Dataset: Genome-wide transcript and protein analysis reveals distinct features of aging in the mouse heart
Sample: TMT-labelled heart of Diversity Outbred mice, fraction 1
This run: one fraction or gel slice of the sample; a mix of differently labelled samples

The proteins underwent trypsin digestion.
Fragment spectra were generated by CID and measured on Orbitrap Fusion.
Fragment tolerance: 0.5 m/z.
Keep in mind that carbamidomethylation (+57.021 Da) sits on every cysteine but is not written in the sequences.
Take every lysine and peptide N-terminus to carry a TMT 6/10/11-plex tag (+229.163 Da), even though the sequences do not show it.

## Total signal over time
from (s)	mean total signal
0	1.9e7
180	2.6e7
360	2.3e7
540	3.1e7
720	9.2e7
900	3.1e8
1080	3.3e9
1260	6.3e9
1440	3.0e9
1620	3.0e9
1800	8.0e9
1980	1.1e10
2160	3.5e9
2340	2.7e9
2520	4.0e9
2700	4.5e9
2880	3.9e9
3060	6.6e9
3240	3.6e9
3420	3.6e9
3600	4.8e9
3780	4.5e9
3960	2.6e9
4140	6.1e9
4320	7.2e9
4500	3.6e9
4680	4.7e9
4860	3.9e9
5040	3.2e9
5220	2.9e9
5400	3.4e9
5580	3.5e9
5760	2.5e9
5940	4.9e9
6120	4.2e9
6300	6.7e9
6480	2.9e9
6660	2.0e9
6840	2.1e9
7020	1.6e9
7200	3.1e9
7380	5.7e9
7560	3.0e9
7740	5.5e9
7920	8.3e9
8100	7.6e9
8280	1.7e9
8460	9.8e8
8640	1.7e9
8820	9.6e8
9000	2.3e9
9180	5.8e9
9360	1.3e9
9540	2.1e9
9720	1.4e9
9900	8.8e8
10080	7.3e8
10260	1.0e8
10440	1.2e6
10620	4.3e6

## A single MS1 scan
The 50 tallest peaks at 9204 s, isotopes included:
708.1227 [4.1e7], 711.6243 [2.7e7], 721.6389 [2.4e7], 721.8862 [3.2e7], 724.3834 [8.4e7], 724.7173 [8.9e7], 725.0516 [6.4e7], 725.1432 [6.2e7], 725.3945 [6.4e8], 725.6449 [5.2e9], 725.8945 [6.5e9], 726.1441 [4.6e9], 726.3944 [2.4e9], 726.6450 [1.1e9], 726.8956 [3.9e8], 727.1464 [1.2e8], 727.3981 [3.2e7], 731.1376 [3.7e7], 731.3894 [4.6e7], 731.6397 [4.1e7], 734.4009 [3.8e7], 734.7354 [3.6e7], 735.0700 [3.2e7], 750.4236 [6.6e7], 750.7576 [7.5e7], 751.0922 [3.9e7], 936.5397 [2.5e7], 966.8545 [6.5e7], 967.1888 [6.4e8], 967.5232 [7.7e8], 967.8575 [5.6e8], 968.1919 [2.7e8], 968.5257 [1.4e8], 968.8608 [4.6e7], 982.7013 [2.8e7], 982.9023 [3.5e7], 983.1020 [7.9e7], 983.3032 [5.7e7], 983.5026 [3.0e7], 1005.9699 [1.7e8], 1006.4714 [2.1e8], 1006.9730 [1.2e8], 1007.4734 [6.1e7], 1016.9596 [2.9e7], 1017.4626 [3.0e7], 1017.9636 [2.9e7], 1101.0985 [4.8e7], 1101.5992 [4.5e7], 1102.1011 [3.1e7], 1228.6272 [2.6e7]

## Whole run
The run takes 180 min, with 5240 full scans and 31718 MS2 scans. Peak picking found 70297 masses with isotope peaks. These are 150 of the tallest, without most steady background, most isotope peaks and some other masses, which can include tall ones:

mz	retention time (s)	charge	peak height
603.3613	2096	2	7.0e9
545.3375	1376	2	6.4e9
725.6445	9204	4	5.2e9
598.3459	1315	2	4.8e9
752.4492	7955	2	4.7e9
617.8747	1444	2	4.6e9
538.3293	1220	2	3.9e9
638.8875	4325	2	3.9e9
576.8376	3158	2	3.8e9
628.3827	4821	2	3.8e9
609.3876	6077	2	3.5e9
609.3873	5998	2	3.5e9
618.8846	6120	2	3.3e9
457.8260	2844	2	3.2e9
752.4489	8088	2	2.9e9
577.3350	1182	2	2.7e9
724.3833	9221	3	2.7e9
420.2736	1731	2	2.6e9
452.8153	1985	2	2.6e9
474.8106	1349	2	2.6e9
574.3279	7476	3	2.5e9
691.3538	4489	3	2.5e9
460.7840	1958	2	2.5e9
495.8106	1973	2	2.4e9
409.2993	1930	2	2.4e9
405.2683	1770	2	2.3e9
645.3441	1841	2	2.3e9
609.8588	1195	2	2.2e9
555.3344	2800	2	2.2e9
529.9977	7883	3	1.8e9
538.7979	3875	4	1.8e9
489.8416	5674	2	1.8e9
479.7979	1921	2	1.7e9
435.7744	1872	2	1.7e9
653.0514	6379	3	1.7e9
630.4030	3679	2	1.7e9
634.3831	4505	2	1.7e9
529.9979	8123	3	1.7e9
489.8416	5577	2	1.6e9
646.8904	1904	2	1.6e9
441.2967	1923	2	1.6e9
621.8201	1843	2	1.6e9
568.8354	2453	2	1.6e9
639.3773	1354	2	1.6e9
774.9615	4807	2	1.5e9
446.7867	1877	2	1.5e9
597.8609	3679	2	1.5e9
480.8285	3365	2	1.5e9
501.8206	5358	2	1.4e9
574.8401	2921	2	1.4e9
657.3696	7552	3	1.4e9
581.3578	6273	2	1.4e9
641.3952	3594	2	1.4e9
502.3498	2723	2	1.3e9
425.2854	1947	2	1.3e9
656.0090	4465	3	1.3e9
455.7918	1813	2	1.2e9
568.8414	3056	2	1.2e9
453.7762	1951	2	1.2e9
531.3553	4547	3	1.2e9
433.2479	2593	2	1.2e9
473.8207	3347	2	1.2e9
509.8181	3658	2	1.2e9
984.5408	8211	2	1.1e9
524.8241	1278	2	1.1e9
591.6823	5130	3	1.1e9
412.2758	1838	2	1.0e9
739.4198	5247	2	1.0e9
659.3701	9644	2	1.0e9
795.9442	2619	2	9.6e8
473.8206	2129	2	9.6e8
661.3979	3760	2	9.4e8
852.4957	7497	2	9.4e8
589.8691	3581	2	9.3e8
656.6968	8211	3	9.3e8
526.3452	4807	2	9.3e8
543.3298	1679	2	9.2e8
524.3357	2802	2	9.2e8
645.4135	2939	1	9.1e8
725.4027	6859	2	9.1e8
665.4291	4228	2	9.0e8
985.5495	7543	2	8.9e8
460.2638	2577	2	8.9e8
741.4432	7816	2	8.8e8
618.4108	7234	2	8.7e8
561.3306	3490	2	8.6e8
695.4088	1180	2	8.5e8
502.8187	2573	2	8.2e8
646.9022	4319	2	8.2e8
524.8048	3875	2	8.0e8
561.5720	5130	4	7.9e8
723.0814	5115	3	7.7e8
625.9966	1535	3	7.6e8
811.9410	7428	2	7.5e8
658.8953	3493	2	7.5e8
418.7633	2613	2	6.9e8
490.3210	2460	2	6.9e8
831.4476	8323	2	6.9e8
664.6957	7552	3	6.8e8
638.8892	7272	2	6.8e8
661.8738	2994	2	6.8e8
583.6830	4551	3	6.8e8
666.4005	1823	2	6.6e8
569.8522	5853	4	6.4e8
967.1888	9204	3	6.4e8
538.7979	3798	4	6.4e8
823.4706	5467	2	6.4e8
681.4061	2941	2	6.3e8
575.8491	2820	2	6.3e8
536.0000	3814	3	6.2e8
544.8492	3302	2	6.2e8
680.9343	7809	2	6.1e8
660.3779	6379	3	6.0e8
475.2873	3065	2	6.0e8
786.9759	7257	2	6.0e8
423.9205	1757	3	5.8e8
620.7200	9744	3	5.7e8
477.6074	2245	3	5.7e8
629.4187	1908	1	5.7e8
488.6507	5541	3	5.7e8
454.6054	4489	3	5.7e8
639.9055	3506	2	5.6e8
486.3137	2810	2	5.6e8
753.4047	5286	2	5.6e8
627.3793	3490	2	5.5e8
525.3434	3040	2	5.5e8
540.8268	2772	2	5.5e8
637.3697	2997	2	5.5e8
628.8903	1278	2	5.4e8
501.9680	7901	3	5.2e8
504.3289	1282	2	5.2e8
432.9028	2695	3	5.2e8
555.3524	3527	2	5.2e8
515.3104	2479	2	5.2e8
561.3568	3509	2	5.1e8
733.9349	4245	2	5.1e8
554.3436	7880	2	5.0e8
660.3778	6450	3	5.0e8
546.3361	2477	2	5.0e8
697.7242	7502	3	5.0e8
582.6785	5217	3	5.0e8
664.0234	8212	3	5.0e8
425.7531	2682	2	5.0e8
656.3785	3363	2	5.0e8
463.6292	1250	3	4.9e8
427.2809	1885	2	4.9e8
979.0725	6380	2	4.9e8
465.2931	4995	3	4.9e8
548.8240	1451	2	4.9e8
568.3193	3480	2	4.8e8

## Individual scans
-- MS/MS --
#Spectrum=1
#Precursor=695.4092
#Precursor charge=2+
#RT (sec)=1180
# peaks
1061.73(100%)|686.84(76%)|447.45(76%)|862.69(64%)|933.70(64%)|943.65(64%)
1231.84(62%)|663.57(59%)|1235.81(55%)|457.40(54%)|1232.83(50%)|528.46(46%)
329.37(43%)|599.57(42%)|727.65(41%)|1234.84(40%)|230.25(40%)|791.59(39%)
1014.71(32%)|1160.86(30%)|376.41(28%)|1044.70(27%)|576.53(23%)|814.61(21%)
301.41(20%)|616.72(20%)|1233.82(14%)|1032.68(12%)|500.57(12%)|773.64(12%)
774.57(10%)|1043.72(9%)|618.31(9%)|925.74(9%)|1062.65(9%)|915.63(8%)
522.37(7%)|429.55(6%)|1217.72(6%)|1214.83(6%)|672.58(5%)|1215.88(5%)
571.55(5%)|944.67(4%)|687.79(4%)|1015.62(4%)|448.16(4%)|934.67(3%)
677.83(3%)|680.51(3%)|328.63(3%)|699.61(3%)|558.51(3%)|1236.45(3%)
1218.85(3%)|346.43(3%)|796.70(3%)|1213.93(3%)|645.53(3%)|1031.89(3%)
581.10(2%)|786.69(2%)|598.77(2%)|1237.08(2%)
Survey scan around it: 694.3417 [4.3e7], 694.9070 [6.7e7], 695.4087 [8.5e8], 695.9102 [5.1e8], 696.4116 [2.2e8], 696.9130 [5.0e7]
Peptide: VQAAQSEAK, almost certain
Protein: MICOS complex subunit Mic60 (Immt, Q8CAQ8)
Fragment ions: 301.41 -> a1 | 329.37 -> b1 | 376.41 -> y1 | 447.45 -> y2 | 457.40 -> b2 | 500.57 -> a3 | 528.46 -> b3 | 558.51 -> y3-H2O | 571.55 -> a4 | 576.53 -> y3 | 599.57 -> b4 | 645.53 -> y4-H2O | 663.57 -> y4 | 686.84 -> p-H2O 2+ | 699.61 -> a5 | 727.65 -> b5 | 773.64 -> y5-H2O | 786.69 -> a6 | 791.59 -> y5 | 796.70 -> b6-H2O | 814.61 -> b6 | 862.69 -> y6 | 915.63 -> y7-H2O or a7 | 925.74 -> b7-H2O | 933.70 -> y7 | 934.67 -> y7 13C | 943.65 -> b7 | 944.67 -> b7 13C | 1014.71 -> b8 | 1015.62 -> b8 13C | 1043.72 -> y8-H2O | 1044.70 -> y8-NH3 | 1061.73 -> y8 | 1062.65 -> y8 13C

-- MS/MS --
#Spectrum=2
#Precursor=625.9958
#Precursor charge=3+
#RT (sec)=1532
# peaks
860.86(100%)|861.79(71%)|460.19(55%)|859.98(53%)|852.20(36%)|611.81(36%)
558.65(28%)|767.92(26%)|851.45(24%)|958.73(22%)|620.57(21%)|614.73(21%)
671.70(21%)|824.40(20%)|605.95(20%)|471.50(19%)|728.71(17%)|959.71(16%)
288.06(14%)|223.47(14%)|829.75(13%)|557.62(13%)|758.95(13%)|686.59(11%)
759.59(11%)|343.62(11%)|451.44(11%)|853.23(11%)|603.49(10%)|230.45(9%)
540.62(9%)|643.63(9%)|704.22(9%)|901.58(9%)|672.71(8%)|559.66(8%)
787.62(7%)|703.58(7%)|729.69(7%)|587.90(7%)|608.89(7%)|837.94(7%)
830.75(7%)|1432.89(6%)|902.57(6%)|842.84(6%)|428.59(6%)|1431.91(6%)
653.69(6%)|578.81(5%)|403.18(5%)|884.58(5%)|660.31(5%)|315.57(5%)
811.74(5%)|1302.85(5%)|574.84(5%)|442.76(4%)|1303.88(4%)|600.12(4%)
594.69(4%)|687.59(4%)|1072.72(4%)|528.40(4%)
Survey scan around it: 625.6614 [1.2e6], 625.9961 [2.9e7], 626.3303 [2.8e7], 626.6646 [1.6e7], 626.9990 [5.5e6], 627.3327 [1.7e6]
Peptide: LQSIGTENTEENRR, almost certain
Protein: Fructose-bisphosphate aldolase A (Aldoa, P05064)
Fragment ions: 223.47 -> y3 2+ | 288.06 -> y4 2+ | 315.57 -> a1 | 460.19 -> y7 2+ | 471.50 -> b2 | 540.62 -> b3-H2O | 558.65 -> b3 | 559.66 -> b3 13C | 594.69 -> y10-H2O 2+ | 603.49 -> y10 2+ | 653.69 -> b4-H2O | 660.31 -> y11 2+ | 671.70 -> b4 | 672.71 -> b4 13C | 686.59 -> y5-NH3 | 687.59 -> y5-NH3 13C | 728.71 -> b5 | 729.69 -> b5 13C | 787.62 -> y6-NH3 | 811.74 -> b6-H2O | 829.75 -> b6 | 830.75 -> b6 13C | 842.84 -> b13-H2O 2+ | 958.73 -> b7 | 959.71 -> b7 13C | 1072.72 -> b8 | 1302.85 -> b10 | 1303.88 -> b10 13C | 1431.91 -> b11 | 1432.89 -> b11 13C

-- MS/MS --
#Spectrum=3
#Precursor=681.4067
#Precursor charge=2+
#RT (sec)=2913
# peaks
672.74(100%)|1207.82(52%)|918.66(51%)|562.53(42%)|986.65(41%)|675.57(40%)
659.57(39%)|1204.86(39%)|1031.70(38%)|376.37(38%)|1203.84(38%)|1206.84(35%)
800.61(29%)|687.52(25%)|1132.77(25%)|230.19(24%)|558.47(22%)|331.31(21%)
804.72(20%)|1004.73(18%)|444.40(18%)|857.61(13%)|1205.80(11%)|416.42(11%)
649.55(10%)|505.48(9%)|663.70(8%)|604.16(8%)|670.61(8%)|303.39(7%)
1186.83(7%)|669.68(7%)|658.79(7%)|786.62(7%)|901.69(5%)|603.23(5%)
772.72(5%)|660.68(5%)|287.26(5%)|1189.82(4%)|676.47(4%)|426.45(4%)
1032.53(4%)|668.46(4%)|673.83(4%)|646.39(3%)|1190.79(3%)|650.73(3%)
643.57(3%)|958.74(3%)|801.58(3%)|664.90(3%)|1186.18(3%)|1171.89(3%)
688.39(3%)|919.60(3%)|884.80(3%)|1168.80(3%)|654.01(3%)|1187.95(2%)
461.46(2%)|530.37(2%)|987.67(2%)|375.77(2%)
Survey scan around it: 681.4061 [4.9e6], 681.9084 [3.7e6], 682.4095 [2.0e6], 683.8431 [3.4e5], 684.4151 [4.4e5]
Peptide: TINELGEK, almost certain
Protein: Dihydrolipoyllysine-residue succinyltransferase component of 2-oxoglutarate dehydrogenase complex, mitochondrial (Dlst, Q9D2G2)
Fragment ions: 303.39 -> a1 | 331.31 -> b1 | 376.37 -> y1 | 416.42 -> a2 | 426.45 -> b2-H2O | 444.40 -> b2 | 505.48 -> y2 | 530.37 -> a3 | 558.47 -> b3 | 562.53 -> y3 | 670.61 -> b4-NH3 | 672.74 -> p-H2O 2+ | 675.57 -> y4 | 676.47 -> y4 13C | 687.52 -> b4 | 688.39 -> b4 13C | 786.62 -> y5-H2O | 800.61 -> b5 | 801.58 -> b5 13C | 804.72 -> y5 | 857.61 -> b6 | 901.69 -> y6-NH3 | 918.66 -> y6 | 919.60 -> y6 13C | 958.74 -> a7 | 986.65 -> b7 | 987.67 -> b7 13C | 1031.70 -> y7 | 1032.53 -> y7 13C

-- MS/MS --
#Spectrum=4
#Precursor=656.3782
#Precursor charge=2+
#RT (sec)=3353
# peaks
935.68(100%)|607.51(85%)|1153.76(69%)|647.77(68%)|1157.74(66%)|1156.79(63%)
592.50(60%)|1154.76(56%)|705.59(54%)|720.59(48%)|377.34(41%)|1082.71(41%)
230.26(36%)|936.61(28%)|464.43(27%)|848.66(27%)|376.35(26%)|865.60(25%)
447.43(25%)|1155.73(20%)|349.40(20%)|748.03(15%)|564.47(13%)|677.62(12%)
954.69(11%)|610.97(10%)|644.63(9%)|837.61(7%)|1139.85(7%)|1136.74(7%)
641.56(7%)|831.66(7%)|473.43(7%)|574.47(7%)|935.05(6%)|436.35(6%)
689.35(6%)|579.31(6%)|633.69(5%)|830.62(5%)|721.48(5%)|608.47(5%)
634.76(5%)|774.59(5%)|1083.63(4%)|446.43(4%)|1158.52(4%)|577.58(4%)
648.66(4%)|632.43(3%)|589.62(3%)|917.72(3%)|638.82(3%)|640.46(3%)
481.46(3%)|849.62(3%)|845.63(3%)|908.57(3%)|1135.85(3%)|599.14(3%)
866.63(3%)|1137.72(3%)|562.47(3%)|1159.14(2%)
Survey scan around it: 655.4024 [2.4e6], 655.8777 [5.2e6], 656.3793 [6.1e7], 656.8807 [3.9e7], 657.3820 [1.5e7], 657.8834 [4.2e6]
Peptide: FSQICAK, almost certain
Protein: ATP synthase F(1) complex subunit epsilon, mitochondrial (Atp5f1e, P56382)
Fragment ions: 349.40 -> a1 | 376.35 -> y1 | 377.34 -> b1 | 436.35 -> a2 | 446.43 -> b2-H2O | 447.43 -> y2 | 464.43 -> b2 | 564.47 -> a3 | 574.47 -> b3-H2O | 592.50 -> b3 | 607.51 -> y3 | 608.47 -> y3 13C | 647.77 -> p-H2O 2+ | 677.62 -> a4 | 705.59 -> b4 | 720.59 -> y4 | 721.48 -> y4 13C | 830.62 -> y5-H2O | 831.66 -> y5-NH3 | 837.61 -> a5 | 848.66 -> y5 | 849.62 -> y5 13C | 865.60 -> b5 | 866.63 -> b5 13C | 917.72 -> y6-H2O | 935.68 -> y6

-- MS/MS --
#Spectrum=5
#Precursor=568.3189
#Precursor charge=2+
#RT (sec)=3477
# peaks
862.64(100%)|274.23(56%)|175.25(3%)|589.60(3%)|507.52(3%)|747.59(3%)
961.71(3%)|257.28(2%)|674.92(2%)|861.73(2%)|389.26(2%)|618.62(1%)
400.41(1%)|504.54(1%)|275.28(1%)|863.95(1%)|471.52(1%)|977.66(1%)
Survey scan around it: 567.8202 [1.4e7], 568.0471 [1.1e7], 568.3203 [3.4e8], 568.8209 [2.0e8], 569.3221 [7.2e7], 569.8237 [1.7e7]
Peptide: GIAFEDVR, almost certain
Protein: Medium-chain specific acyl-CoA dehydrogenase, mitochondrial (Acadm, P45952)
Fragment ions: 175.25 -> y1 | 257.28 -> y2-NH3 | 274.23 -> y2 | 400.41 -> b2 | 618.62 -> b4 | 747.59 -> b5 | 862.64 -> b6 | 961.71 -> b7

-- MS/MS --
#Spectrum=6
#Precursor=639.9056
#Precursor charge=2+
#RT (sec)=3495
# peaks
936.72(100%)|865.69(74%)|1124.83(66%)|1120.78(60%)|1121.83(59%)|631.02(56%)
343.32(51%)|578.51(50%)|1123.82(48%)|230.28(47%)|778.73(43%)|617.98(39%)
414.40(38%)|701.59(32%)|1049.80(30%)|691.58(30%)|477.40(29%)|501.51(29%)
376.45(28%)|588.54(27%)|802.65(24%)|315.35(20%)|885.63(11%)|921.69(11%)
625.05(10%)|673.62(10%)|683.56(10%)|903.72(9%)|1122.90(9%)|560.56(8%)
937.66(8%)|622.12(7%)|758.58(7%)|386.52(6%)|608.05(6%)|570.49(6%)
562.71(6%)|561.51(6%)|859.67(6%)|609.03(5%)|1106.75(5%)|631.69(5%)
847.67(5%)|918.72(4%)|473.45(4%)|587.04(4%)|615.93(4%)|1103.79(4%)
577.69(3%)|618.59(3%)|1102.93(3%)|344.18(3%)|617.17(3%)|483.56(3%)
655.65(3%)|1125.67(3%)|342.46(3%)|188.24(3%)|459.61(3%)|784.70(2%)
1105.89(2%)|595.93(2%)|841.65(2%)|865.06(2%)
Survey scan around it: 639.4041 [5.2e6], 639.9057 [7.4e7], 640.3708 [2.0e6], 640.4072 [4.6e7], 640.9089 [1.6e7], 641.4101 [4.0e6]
Peptide: LASSLTTK, almost certain
Protein: Cytochrome b-c1 complex subunit 2, mitochondrial (Uqcrc2, Q9DB77)
Fragment ions: 315.35 -> a1 | 343.32 -> b1 | 376.45 -> y1 | 386.52 -> a2 | 414.40 -> b2 | 473.45 -> a3 | 477.40 -> y2 | 483.56 -> b3-H2O | 501.51 -> b3 | 560.56 -> y3-H2O or a4 | 570.49 -> b4-H2O | 578.51 -> y3 | 588.54 -> b4 | 631.02 -> p-H2O 2+ | 673.62 -> y4-H2O or a5 | 683.56 -> b5-H2O | 691.58 -> y4 | 701.59 -> b5 | 778.73 -> y5 | 784.70 -> b6-H2O | 802.65 -> b6 | 847.67 -> y6-H2O | 865.69 -> y6 | 885.63 -> b7-H2O | 903.72 -> b7 | 918.72 -> y7-H2O | 936.72 -> y7 | 937.66 -> y7 13C

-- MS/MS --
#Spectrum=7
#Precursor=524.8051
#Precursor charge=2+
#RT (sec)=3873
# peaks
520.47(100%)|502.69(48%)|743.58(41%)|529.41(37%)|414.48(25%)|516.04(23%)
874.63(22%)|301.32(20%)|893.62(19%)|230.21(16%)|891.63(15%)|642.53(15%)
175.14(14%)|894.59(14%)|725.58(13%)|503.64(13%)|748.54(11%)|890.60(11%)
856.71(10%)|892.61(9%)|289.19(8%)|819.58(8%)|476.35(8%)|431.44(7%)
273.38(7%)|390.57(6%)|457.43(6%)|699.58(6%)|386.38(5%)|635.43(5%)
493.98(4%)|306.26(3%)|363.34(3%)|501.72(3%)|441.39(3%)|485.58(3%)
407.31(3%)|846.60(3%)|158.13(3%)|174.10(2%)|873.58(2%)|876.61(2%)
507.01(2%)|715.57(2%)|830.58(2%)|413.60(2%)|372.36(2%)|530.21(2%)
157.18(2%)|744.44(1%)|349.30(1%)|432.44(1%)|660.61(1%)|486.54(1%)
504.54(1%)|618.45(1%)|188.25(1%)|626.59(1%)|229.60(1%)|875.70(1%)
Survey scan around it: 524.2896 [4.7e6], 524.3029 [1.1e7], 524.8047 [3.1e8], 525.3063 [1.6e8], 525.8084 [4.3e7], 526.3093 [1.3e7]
Peptide: ALDLTMR, almost certain
Protein: Cytochrome b-c1 complex subunit 7 (Uqcrb, Q9D855)
Fragment ions: 157.18 -> y1-H2O | 158.13 -> y1-NH3 | 175.14 -> y1 | 273.38 -> a1 | 289.19 -> y2-NH3 | 301.32 -> b1 | 306.26 -> y2 | 386.38 -> a2 | 407.31 -> y3 | 414.48 -> b2 | 516.04 -> p-H2O 2+ | 520.47 -> y4 | 529.41 -> b3 | 635.43 -> y5 | 642.53 -> b4 | 715.57 -> a5 | 725.58 -> b5-H2O | 743.58 -> b5 | 744.44 -> b5 13C | 748.54 -> y6 | 846.60 -> a6 | 874.63 -> b6 | 875.70 -> b6 13C

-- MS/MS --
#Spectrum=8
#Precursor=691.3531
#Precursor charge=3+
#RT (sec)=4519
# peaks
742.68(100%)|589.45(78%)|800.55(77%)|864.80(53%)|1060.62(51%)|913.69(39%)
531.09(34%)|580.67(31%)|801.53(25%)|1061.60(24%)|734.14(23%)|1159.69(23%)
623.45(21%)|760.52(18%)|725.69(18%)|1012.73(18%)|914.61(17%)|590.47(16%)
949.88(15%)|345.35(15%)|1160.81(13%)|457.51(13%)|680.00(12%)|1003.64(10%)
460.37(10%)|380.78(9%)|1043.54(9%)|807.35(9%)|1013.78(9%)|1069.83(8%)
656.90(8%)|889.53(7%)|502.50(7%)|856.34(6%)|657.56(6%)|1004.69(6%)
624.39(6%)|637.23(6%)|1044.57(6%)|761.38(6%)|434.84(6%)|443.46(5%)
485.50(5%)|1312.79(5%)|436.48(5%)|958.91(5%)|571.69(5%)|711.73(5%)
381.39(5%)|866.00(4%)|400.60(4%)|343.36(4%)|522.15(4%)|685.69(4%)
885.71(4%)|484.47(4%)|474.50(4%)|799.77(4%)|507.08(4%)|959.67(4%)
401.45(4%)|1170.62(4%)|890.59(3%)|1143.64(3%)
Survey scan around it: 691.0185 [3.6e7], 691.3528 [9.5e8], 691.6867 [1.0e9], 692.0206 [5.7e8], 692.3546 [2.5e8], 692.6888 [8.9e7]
Peptide: IMDPNIVGNEHYDVAR, almost certain
Protein: ATP synthase F(1) complex catalytic subunit beta, mitochondrial (Atp5f1b, P56480)
Fragment ions: 343.36 -> b1 | 345.35 -> y3 | 380.78 -> y6 2+ | 460.37 -> y4 | 474.50 -> b2 | 502.50 -> y8 2+ | 531.09 -> y9 2+ | 580.67 -> y10 2+ | 589.45 -> b3 | 590.47 -> b3 13C | 623.45 -> y5 | 624.39 -> y5 13C | 656.90 -> b10 2+ | 725.69 -> b11 2+ | 742.68 -> y13 2+ | 760.52 -> y6 | 761.38 -> y6 13C | 800.55 -> b5 | 801.53 -> b5 13C | 807.35 -> b12 2+ | 864.80 -> b13 2+ | 889.53 -> y7 | 890.59 -> y7 13C | 913.69 -> b6 | 914.61 -> b6 13C | 949.88 -> b15 2+ | 1003.64 -> y8 | 1004.69 -> y8 13C | 1012.73 -> b7 | 1013.78 -> b7 13C | 1043.54 -> y9-NH3 | 1044.57 -> y9-NH3 13C | 1060.62 -> y9 | 1061.60 -> y9 13C | 1069.83 -> b8 | 1159.69 -> y10 | 1160.81 -> y10 13C | 1312.79 -> b10

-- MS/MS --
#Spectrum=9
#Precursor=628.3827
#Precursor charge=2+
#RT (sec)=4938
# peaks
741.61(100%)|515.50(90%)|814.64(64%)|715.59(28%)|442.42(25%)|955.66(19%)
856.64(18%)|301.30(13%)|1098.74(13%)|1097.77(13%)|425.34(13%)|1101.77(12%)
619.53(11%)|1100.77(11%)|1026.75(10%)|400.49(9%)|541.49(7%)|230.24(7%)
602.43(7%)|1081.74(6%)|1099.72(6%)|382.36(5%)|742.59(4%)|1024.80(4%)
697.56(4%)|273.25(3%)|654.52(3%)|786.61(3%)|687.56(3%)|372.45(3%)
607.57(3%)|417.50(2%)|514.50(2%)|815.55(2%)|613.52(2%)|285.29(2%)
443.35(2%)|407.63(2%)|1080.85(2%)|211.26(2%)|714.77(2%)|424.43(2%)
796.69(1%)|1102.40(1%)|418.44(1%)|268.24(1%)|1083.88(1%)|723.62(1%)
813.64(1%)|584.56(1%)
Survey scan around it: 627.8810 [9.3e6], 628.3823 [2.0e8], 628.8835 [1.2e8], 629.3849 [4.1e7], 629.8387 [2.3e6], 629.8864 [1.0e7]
Peptide: AVDSLVPIGR, almost certain
Protein: ATP synthase F(1) complex subunit alpha, mitochondrial (Atp5f1a, Q03265)
Fragment ions: 273.25 -> a1 | 301.30 -> b1 | 372.45 -> a2 | 382.36 -> b2-H2O | 400.49 -> b2 | 424.43 -> y4-H2O | 425.34 -> y4-NH3 | 442.42 -> y4 | 443.35 -> y4 13C | 515.50 -> b3 | 541.49 -> y5 | 602.43 -> b4 | 619.53 -> p-H2O 2+ | 654.52 -> y6 | 687.56 -> a5 | 697.56 -> b5-H2O | 715.59 -> b5 | 723.62 -> y7-H2O | 741.61 -> y7 | 742.59 -> y7 13C | 786.61 -> a6 | 814.64 -> b6 | 815.55 -> b6 13C | 856.64 -> y8 | 955.66 -> y9 | 1024.80 -> b8 | 1081.74 -> b9

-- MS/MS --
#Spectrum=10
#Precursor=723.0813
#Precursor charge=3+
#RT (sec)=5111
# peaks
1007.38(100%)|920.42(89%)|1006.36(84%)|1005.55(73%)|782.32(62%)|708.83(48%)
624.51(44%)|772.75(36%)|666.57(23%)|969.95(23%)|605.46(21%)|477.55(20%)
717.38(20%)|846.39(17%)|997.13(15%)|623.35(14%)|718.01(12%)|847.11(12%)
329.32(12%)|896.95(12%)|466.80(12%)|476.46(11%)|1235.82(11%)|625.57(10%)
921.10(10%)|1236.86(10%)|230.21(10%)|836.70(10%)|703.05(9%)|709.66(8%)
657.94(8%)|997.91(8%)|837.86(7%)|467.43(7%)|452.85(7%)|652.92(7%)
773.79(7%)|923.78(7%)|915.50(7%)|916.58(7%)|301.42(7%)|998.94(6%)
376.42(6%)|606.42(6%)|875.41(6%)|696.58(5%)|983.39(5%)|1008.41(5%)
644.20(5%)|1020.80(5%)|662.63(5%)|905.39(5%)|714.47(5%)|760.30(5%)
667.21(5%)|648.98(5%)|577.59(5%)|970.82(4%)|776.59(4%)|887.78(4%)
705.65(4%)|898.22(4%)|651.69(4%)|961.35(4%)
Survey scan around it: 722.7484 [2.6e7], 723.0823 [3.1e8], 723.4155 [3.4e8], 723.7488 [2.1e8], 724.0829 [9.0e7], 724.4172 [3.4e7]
Peptide: VFEGNRPTNSIVFTK, almost certain
Protein: Glucose-6-phosphate isomerase (Gpi, P06745)
Fragment ions: 301.42 -> a1 | 329.32 -> b1 | 376.42 -> y1 | 466.80 -> b6 2+ | 476.46 -> b2 | 477.55 -> y2 | 605.46 -> b3 | 624.51 -> y3 | 625.57 -> y3 13C | 666.57 -> b10 2+ | 696.58 -> y10 2+ | 717.38 -> p-H2O 3+ | 772.75 -> b12 2+ | 776.59 -> b5 | 782.32 -> y12 2+ | 836.70 -> y5 | 846.39 -> b13 2+ or y13 2+ | 896.95 -> b14 2+ | 915.50 -> b6-NH3 | 920.42 -> y14 2+ | 923.78 -> y6 | 1235.82 -> y9 | 1236.86 -> y9 13C

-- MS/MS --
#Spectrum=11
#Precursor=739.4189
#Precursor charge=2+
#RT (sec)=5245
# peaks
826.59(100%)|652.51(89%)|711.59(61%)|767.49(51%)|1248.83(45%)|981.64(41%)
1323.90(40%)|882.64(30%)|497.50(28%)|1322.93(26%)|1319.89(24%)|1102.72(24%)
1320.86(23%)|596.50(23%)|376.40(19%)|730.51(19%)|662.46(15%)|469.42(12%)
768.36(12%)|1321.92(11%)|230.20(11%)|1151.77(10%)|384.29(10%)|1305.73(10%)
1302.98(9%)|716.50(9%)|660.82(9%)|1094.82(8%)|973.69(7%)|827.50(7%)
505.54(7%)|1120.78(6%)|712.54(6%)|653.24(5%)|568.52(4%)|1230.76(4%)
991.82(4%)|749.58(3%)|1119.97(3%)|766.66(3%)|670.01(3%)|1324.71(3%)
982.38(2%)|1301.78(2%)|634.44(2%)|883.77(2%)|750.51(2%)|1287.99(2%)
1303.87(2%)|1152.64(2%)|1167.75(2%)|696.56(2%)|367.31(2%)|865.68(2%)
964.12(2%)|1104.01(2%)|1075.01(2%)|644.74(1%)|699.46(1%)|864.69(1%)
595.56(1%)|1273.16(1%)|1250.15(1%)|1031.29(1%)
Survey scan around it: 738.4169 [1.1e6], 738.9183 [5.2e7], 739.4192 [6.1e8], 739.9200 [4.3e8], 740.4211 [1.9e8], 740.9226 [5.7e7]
Peptide: PGLVDDFEK, almost certain
Protein: ATP synthase peripheral stalk subunit d, mitochondrial (Atp5pd, Q9DCX2)
Fragment ions: 376.40 -> y1 | 384.29 -> b2 or y4 2+ | 469.42 -> a3 | 497.50 -> b3 | 505.54 -> y2 | 568.52 -> a4 | 596.50 -> b4 | 634.44 -> y3-H2O | 652.51 -> y3 | 711.59 -> b5 | 712.54 -> b5 13C | 730.51 -> p-H2O 2+ | 749.58 -> y4-H2O | 767.49 -> y4 | 768.36 -> y4 13C | 826.59 -> b6 | 827.50 -> b6 13C | 882.64 -> y5 | 883.77 -> y5 13C | 973.69 -> b7 | 981.64 -> y6 | 1094.82 -> y7 | 1102.72 -> b8 | 1151.77 -> y8 | 1152.64 -> y8 13C

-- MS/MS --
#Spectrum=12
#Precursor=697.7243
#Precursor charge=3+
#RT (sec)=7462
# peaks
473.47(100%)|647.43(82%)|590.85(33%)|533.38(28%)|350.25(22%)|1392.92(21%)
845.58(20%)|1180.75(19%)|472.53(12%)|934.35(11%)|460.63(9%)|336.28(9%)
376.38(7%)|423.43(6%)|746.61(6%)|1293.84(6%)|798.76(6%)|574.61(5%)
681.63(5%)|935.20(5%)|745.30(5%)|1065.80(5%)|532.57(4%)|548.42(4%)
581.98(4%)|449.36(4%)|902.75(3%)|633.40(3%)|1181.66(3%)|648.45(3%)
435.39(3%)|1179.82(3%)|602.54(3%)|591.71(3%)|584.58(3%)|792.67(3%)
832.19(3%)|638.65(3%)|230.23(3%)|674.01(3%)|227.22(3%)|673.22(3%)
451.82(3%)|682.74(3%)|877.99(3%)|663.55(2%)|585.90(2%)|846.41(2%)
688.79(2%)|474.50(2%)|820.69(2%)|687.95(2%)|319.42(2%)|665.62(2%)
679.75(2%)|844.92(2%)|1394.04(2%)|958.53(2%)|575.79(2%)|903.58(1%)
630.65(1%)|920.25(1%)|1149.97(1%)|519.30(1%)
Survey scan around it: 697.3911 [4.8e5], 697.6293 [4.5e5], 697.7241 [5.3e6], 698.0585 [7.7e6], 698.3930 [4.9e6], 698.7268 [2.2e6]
Peptide: GMNTLVGYDLVPEPK, almost certain
Protein: Cytochrome c oxidase subunit 5A, mitochondrial (Cox5a, P12787)
Fragment ions: 350.25 -> y4 2+ | 376.38 -> y1 | 451.82 -> b7 2+ | 473.47 -> y2 | 474.50 -> y2 13C | 532.57 -> b3 | 533.38 -> b8 2+ | 581.98 -> b9-H2O 2+ | 584.58 -> y3-H2O | 590.85 -> b9 2+ | 602.54 -> y3 | 633.40 -> b4 | 638.65 -> b10-H2O 2+ | 647.43 -> b10 2+ | 681.63 -> y4-H2O | 682.74 -> y4-H2O 13C | 746.61 -> b5 | 798.76 -> y5 | 845.58 -> b6 | 846.41 -> b6 13C | 902.75 -> b7 | 903.58 -> b7 13C | 1065.80 -> b8 | 1180.75 -> b9 | 1181.66 -> b9 13C | 1293.84 -> b10 | 1392.92 -> b11 | 1394.04 -> b11 13C

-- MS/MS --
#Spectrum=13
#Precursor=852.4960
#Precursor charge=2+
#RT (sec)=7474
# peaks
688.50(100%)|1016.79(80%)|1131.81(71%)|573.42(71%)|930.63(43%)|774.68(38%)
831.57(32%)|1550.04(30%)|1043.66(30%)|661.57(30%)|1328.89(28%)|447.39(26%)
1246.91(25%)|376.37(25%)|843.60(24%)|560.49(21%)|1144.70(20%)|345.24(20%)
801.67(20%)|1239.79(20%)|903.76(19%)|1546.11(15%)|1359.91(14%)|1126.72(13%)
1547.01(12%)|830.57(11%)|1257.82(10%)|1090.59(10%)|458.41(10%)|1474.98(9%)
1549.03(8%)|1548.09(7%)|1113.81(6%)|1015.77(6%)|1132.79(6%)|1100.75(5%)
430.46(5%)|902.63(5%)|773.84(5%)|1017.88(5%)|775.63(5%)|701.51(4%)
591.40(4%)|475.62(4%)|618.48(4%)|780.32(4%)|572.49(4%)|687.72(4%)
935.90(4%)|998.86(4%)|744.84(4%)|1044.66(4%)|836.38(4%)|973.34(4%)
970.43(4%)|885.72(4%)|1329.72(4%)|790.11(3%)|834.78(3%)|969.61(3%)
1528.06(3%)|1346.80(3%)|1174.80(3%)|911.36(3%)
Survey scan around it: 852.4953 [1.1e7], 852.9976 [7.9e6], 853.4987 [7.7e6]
Peptide: DIDDLELTLAK, almost certain
Protein: Myosin-6 (Myh6, Q02566) (or a close relative)
Fragment ions: 345.24 -> b1 | 376.37 -> y1 | 447.39 -> y2 | 458.41 -> b2 | 560.49 -> y3 | 573.42 -> b3 | 661.57 -> y4 | 688.50 -> b4 | 774.68 -> y5 | 775.63 -> y5 13C | 801.67 -> b5 | 843.60 -> p-H2O 2+ | 885.72 -> y6-H2O | 902.63 -> a6 | 903.76 -> y6 | 930.63 -> b6 | 998.86 -> y7-H2O | 1015.77 -> a7 | 1016.79 -> y7 | 1017.88 -> y7 13C | 1043.66 -> b7 | 1044.66 -> b7 13C | 1113.81 -> y8-H2O | 1126.72 -> b8-H2O | 1131.81 -> y8 | 1132.79 -> y8 13C | 1144.70 -> b8 | 1239.79 -> b9-H2O | 1246.91 -> y9 | 1257.82 -> b9 | 1328.89 -> b10 | 1329.72 -> b10 13C | 1359.91 -> y10

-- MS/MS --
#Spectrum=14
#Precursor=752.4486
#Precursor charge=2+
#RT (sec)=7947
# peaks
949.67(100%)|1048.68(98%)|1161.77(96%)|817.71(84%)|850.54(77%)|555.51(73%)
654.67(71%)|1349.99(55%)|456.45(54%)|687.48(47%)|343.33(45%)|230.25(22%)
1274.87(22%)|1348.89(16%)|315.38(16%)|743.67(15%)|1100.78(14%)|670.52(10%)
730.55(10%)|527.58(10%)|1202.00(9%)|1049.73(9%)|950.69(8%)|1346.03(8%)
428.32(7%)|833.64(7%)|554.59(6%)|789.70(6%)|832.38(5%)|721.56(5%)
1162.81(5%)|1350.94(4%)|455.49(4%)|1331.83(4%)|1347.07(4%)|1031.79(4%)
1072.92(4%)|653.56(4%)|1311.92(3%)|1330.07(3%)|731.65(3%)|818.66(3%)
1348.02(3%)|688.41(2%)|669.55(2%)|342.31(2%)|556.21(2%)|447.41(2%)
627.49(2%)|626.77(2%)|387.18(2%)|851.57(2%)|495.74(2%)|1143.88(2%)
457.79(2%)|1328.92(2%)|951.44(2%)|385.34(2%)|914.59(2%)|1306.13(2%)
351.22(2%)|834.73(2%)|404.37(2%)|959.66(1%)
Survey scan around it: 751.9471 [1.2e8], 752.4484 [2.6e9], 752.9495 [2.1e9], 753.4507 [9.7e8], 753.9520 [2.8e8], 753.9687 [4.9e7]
Peptide: LLVVYPWTQR, almost certain
Protein: Hemoglobin subunit beta-1 (Hbb-b1, P02088) (or a close relative)
Fragment ions: 315.38 -> a1 | 343.33 -> b1 | 404.37 -> y3 | 428.32 -> a2 | 456.45 -> b2 | 527.58 -> a3 | 555.51 -> b3 | 654.67 -> b4 | 669.55 -> y5-H2O | 670.52 -> y5-NH3 | 687.48 -> y5 | 688.41 -> y5 13C | 743.67 -> p-H2O 2+ | 789.70 -> a5 | 817.71 -> b5 | 818.66 -> b5 13C | 833.64 -> y6-NH3 | 834.73 -> y6-NH3 13C | 850.54 -> y6 | 851.57 -> y6 13C | 949.67 -> y7 | 950.69 -> y7 13C | 1031.79 -> y8-NH3 | 1048.68 -> y8 | 1049.73 -> y8 13C | 1100.78 -> b7 | 1161.77 -> y9 | 1162.81 -> y9 13C | 1202.00 -> b8 | 1311.92 -> b9-H2O | 1330.07 -> b9

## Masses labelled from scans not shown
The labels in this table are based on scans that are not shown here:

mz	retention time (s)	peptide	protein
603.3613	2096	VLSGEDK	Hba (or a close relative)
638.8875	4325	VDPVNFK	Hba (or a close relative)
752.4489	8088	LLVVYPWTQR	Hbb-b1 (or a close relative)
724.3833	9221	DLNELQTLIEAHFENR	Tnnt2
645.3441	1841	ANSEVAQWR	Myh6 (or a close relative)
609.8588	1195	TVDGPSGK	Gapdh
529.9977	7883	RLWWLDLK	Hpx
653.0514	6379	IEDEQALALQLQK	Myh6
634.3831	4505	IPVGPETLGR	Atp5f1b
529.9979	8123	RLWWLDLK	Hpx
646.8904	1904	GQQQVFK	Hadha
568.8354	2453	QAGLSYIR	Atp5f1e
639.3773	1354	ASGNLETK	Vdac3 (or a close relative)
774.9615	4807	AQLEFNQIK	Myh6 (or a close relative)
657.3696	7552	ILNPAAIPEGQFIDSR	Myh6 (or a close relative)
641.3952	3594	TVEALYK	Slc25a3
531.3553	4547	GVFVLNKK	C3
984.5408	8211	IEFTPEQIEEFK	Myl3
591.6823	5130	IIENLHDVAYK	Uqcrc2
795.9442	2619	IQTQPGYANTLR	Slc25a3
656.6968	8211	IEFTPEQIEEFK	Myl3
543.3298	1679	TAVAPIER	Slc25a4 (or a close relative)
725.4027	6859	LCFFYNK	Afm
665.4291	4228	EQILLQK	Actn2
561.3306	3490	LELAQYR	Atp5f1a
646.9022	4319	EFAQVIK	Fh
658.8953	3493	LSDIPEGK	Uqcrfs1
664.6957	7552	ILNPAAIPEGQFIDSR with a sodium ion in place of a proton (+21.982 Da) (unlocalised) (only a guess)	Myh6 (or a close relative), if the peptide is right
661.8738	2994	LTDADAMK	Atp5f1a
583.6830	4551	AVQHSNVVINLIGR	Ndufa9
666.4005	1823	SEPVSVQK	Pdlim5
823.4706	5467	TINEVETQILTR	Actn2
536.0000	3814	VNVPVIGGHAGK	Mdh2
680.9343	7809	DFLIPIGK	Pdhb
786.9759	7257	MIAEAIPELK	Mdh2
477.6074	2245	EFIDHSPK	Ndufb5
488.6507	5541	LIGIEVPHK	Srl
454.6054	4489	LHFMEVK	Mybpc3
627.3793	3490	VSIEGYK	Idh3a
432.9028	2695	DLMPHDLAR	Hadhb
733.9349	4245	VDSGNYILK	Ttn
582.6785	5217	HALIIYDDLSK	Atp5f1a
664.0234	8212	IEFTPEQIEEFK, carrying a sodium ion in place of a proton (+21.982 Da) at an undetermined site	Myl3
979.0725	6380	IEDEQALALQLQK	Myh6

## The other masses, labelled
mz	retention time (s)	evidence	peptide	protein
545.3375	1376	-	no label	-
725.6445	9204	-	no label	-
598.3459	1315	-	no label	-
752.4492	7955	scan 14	LLVVYPWTQR	Hbb-b1 (or a close relative)
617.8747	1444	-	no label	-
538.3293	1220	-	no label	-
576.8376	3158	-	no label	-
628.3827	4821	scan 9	AVDSLVPIGR	Atp5f1a
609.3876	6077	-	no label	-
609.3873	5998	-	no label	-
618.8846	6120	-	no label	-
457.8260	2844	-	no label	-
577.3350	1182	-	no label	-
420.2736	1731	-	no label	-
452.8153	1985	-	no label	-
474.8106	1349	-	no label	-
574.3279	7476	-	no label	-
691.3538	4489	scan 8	IMDPNIVGNEHYDVAR	Atp5f1b
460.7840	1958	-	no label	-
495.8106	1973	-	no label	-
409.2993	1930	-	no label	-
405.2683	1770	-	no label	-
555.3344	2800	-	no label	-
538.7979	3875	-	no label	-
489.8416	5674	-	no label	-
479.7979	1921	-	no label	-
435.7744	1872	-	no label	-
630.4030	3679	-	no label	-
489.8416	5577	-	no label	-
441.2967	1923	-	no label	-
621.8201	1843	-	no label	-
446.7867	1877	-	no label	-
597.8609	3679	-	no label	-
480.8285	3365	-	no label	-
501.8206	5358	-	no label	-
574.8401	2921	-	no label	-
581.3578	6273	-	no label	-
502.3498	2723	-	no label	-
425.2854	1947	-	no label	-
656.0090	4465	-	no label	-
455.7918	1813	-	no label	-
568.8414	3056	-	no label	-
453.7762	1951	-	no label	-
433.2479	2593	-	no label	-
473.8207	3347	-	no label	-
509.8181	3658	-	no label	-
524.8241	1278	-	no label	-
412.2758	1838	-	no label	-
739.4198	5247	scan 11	PGLVDDFEK	Atp5pd
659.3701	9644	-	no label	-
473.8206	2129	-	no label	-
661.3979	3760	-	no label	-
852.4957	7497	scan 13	DIDDLELTLAK	Myh6 (or a close relative)
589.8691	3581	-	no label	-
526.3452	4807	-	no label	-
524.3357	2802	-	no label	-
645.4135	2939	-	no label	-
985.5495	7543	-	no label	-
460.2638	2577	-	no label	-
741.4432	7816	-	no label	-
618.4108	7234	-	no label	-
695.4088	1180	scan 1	VQAAQSEAK	Immt
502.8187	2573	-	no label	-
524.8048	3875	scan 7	ALDLTMR	Uqcrb
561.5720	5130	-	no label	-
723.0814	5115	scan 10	VFEGNRPTNSIVFTK	Gpi
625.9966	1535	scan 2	LQSIGTENTEENRR	Aldoa
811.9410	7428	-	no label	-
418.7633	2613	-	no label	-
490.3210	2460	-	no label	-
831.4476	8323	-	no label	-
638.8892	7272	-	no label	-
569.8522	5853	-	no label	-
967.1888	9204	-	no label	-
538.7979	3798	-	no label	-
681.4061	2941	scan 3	TINELGEK	Dlst
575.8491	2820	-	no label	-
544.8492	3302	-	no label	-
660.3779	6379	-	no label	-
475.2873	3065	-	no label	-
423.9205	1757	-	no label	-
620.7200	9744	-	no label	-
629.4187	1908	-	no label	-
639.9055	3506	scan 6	LASSLTTK	Uqcrc2
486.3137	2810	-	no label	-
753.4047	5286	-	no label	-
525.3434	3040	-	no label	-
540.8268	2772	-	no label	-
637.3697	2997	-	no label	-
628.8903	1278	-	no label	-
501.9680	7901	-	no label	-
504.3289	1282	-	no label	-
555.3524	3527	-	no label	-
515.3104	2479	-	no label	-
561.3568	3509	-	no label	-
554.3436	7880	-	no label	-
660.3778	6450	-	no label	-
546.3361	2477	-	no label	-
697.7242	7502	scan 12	GMNTLVGYDLVPEPK	Cox5a
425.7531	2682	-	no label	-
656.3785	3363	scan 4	FSQICAK	Atp5f1e
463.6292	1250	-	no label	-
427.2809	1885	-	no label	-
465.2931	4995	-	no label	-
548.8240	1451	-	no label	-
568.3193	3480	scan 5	GIAFEDVR	Acadm

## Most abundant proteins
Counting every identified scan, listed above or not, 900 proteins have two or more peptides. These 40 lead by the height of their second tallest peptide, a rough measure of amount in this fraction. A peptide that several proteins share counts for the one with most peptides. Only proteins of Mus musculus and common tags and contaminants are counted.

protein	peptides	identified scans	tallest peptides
Hemoglobin subunit alpha (Hba, P01942)	12	46	7.0e9 3.9e9 5.2e7
ATP synthase F(1) complex subunit alpha, mitochondrial (Atp5f1a, Q03265)	25	75	4.2e9 3.8e9 8.6e8
Myosin-6 (Myh6, Q02566)	88	230	2.3e9 1.7e9 1.5e9
ATP synthase F(1) complex catalytic subunit beta, mitochondrial (Atp5f1b, P56480)	22	102	2.5e9 1.7e9 4.0e8
Solute carrier family 25 member 3 (Slc25a3, Q8VEM8)	5	9	1.4e9 9.6e8 3.0e7
Actin, alpha cardiac muscle 1 (Actc1, P68033) (or a close relative)	19	52	1.0e9 6.8e8 3.1e8
Alpha-actinin-2 (Actn2, Q9JI91)	18	37	9.0e8 6.4e8 7.9e7
Malate dehydrogenase, mitochondrial (Mdh2, P08249)	8	41	6.2e8 6.0e8 2.5e7
Glyceraldehyde-3-phosphate dehydrogenase (Gapdh, P16858)	11	21	2.2e9 5.7e8 1.5e8
Cytochrome b-c1 complex subunit 2, mitochondrial (Uqcrc2, Q9DB77)	8	16	1.1e9 5.6e8 6.0e7
Myosin-binding protein C, cardiac-type (Mybpc3, O70468)	22	54	5.7e8 5.5e8 3.5e8
ATP synthase F(1) complex subunit epsilon, mitochondrial (Atp5f1e, P56382)	4	4	1.6e9 5.0e8 1.3e7
Titin (Ttn, A2ASS6)	278	407	5.1e8 4.7e8 4.6e8
60 kDa heat shock protein, mitochondrial (Hspd1, P63038)	7	16	1.2e9 4.7e8 2.9e8
ADP/ATP translocase 1 (Slc25a4, P48962)	10	14	9.2e8 4.7e8 8.7e7
Albumin (Alb, P07724)	20	41	1.6e9 4.5e8 2.3e8
MICOS complex subunit Mic60 (Immt, Q8CAQ8)	11	16	8.5e8 4.2e8 2.9e8
Aspartate aminotransferase, mitochondrial (Got2, P05202)	10	18	4.8e8 3.8e8 7.3e7
NADH dehydrogenase [ubiquinone] 1 alpha subcomplex subunit 9, mitochondrial (Ndufa9, Q9DC69)	5	6	6.8e8 3.8e8 2.1e7
ATP synthase peripheral stalk subunit OSCP, mitochondrial (Atp5po, Q9DB20)	9	23	4.2e8 3.5e8 1.7e8
Elongation factor Tu, mitochondrial (Tufm, Q8BFR5)	7	9	4.9e8 3.4e8 1.4e8
Succinate--CoA ligase [ADP-forming] subunit beta, mitochondrial (Sucla2, Q9Z2I9)	11	15	4.6e8 3.3e8 1.4e8
Tubulin alpha-1A chain (Tuba1a, P68369) (or a close relative)	4	12	3.8e8 3.3e8 5.2e7
Hemoglobin subunit beta-1 (Hbb-b1, P02088)	18	101	4.7e9 3.1e8 2.0e8
Cytochrome b-c1 complex subunit 1, mitochondrial (Uqcrc1, Q9CZ13)	10	18	4.3e8 3.1e8 1.2e7
Trifunctional enzyme subunit beta, mitochondrial (Hadhb, Q99JY0)	6	29	5.2e8 3.0e8 1.3e7
Medium-chain specific acyl-CoA dehydrogenase, mitochondrial (Acadm, P45952)	8	12	4.8e8 2.9e8 1.6e8
Trifunctional enzyme subunit alpha, mitochondrial (Hadha, Q8BMS1)	13	22	1.6e9 2.8e8 1.3e8
Sarcoplasmic/endoplasmic reticulum calcium ATPase 2 (Atp2a2, O55143)	26	78	3.8e8 2.7e8 2.4e8
Elongation factor 1-alpha 2 (Eef1a2, P62631)	3	4	3.3e8 2.7e8 4.8e6
Heat shock cognate 71 kDa protein (Hspa8, P63017)	13	16	2.6e8 2.5e8 2.2e8
Cytochrome b-c1 complex subunit 7 (Uqcrb, Q9D855)	2	4	8.0e8 2.5e8
NADH-ubiquinone oxidoreductase 75 kDa subunit, mitochondrial (Ndufs1, Q91VD9)	8	16	4.7e8 2.4e8 8.0e7
PDZ and LIM domain protein 5 (Pdlim5, Q8CI51)	2	8	6.6e8 2.3e8
Tripartite motif-containing protein 72 (Trim72, Q1XH17)	6	6	2.4e8 2.3e8 5.8e7
Fructose-bisphosphate aldolase A (Aldoa, P05064)	13	20	7.6e8 2.0e8 3.3e7
Heat shock protein HSP 90-beta (Hsp90ab1, P11499)	10	11	2.6e8 2.0e8 1.9e8
NADH dehydrogenase [ubiquinone] flavoprotein 1, mitochondrial (Ndufv1, Q91YT0)	9	11	2.9e8 2.0e8 1.5e8
Cytochrome b-c1 complex subunit Rieske, mitochondrial (Uqcrfs1, Q9CR68)	6	10	7.5e8 2.0e8 1.1e8
Methylmalonate-semialdehyde/malonate-semialdehyde dehydrogenase [acylating], mitochondrial (Aldh6a1, Q9EQ20)	9	14	2.0e8 1.9e8 1.6e8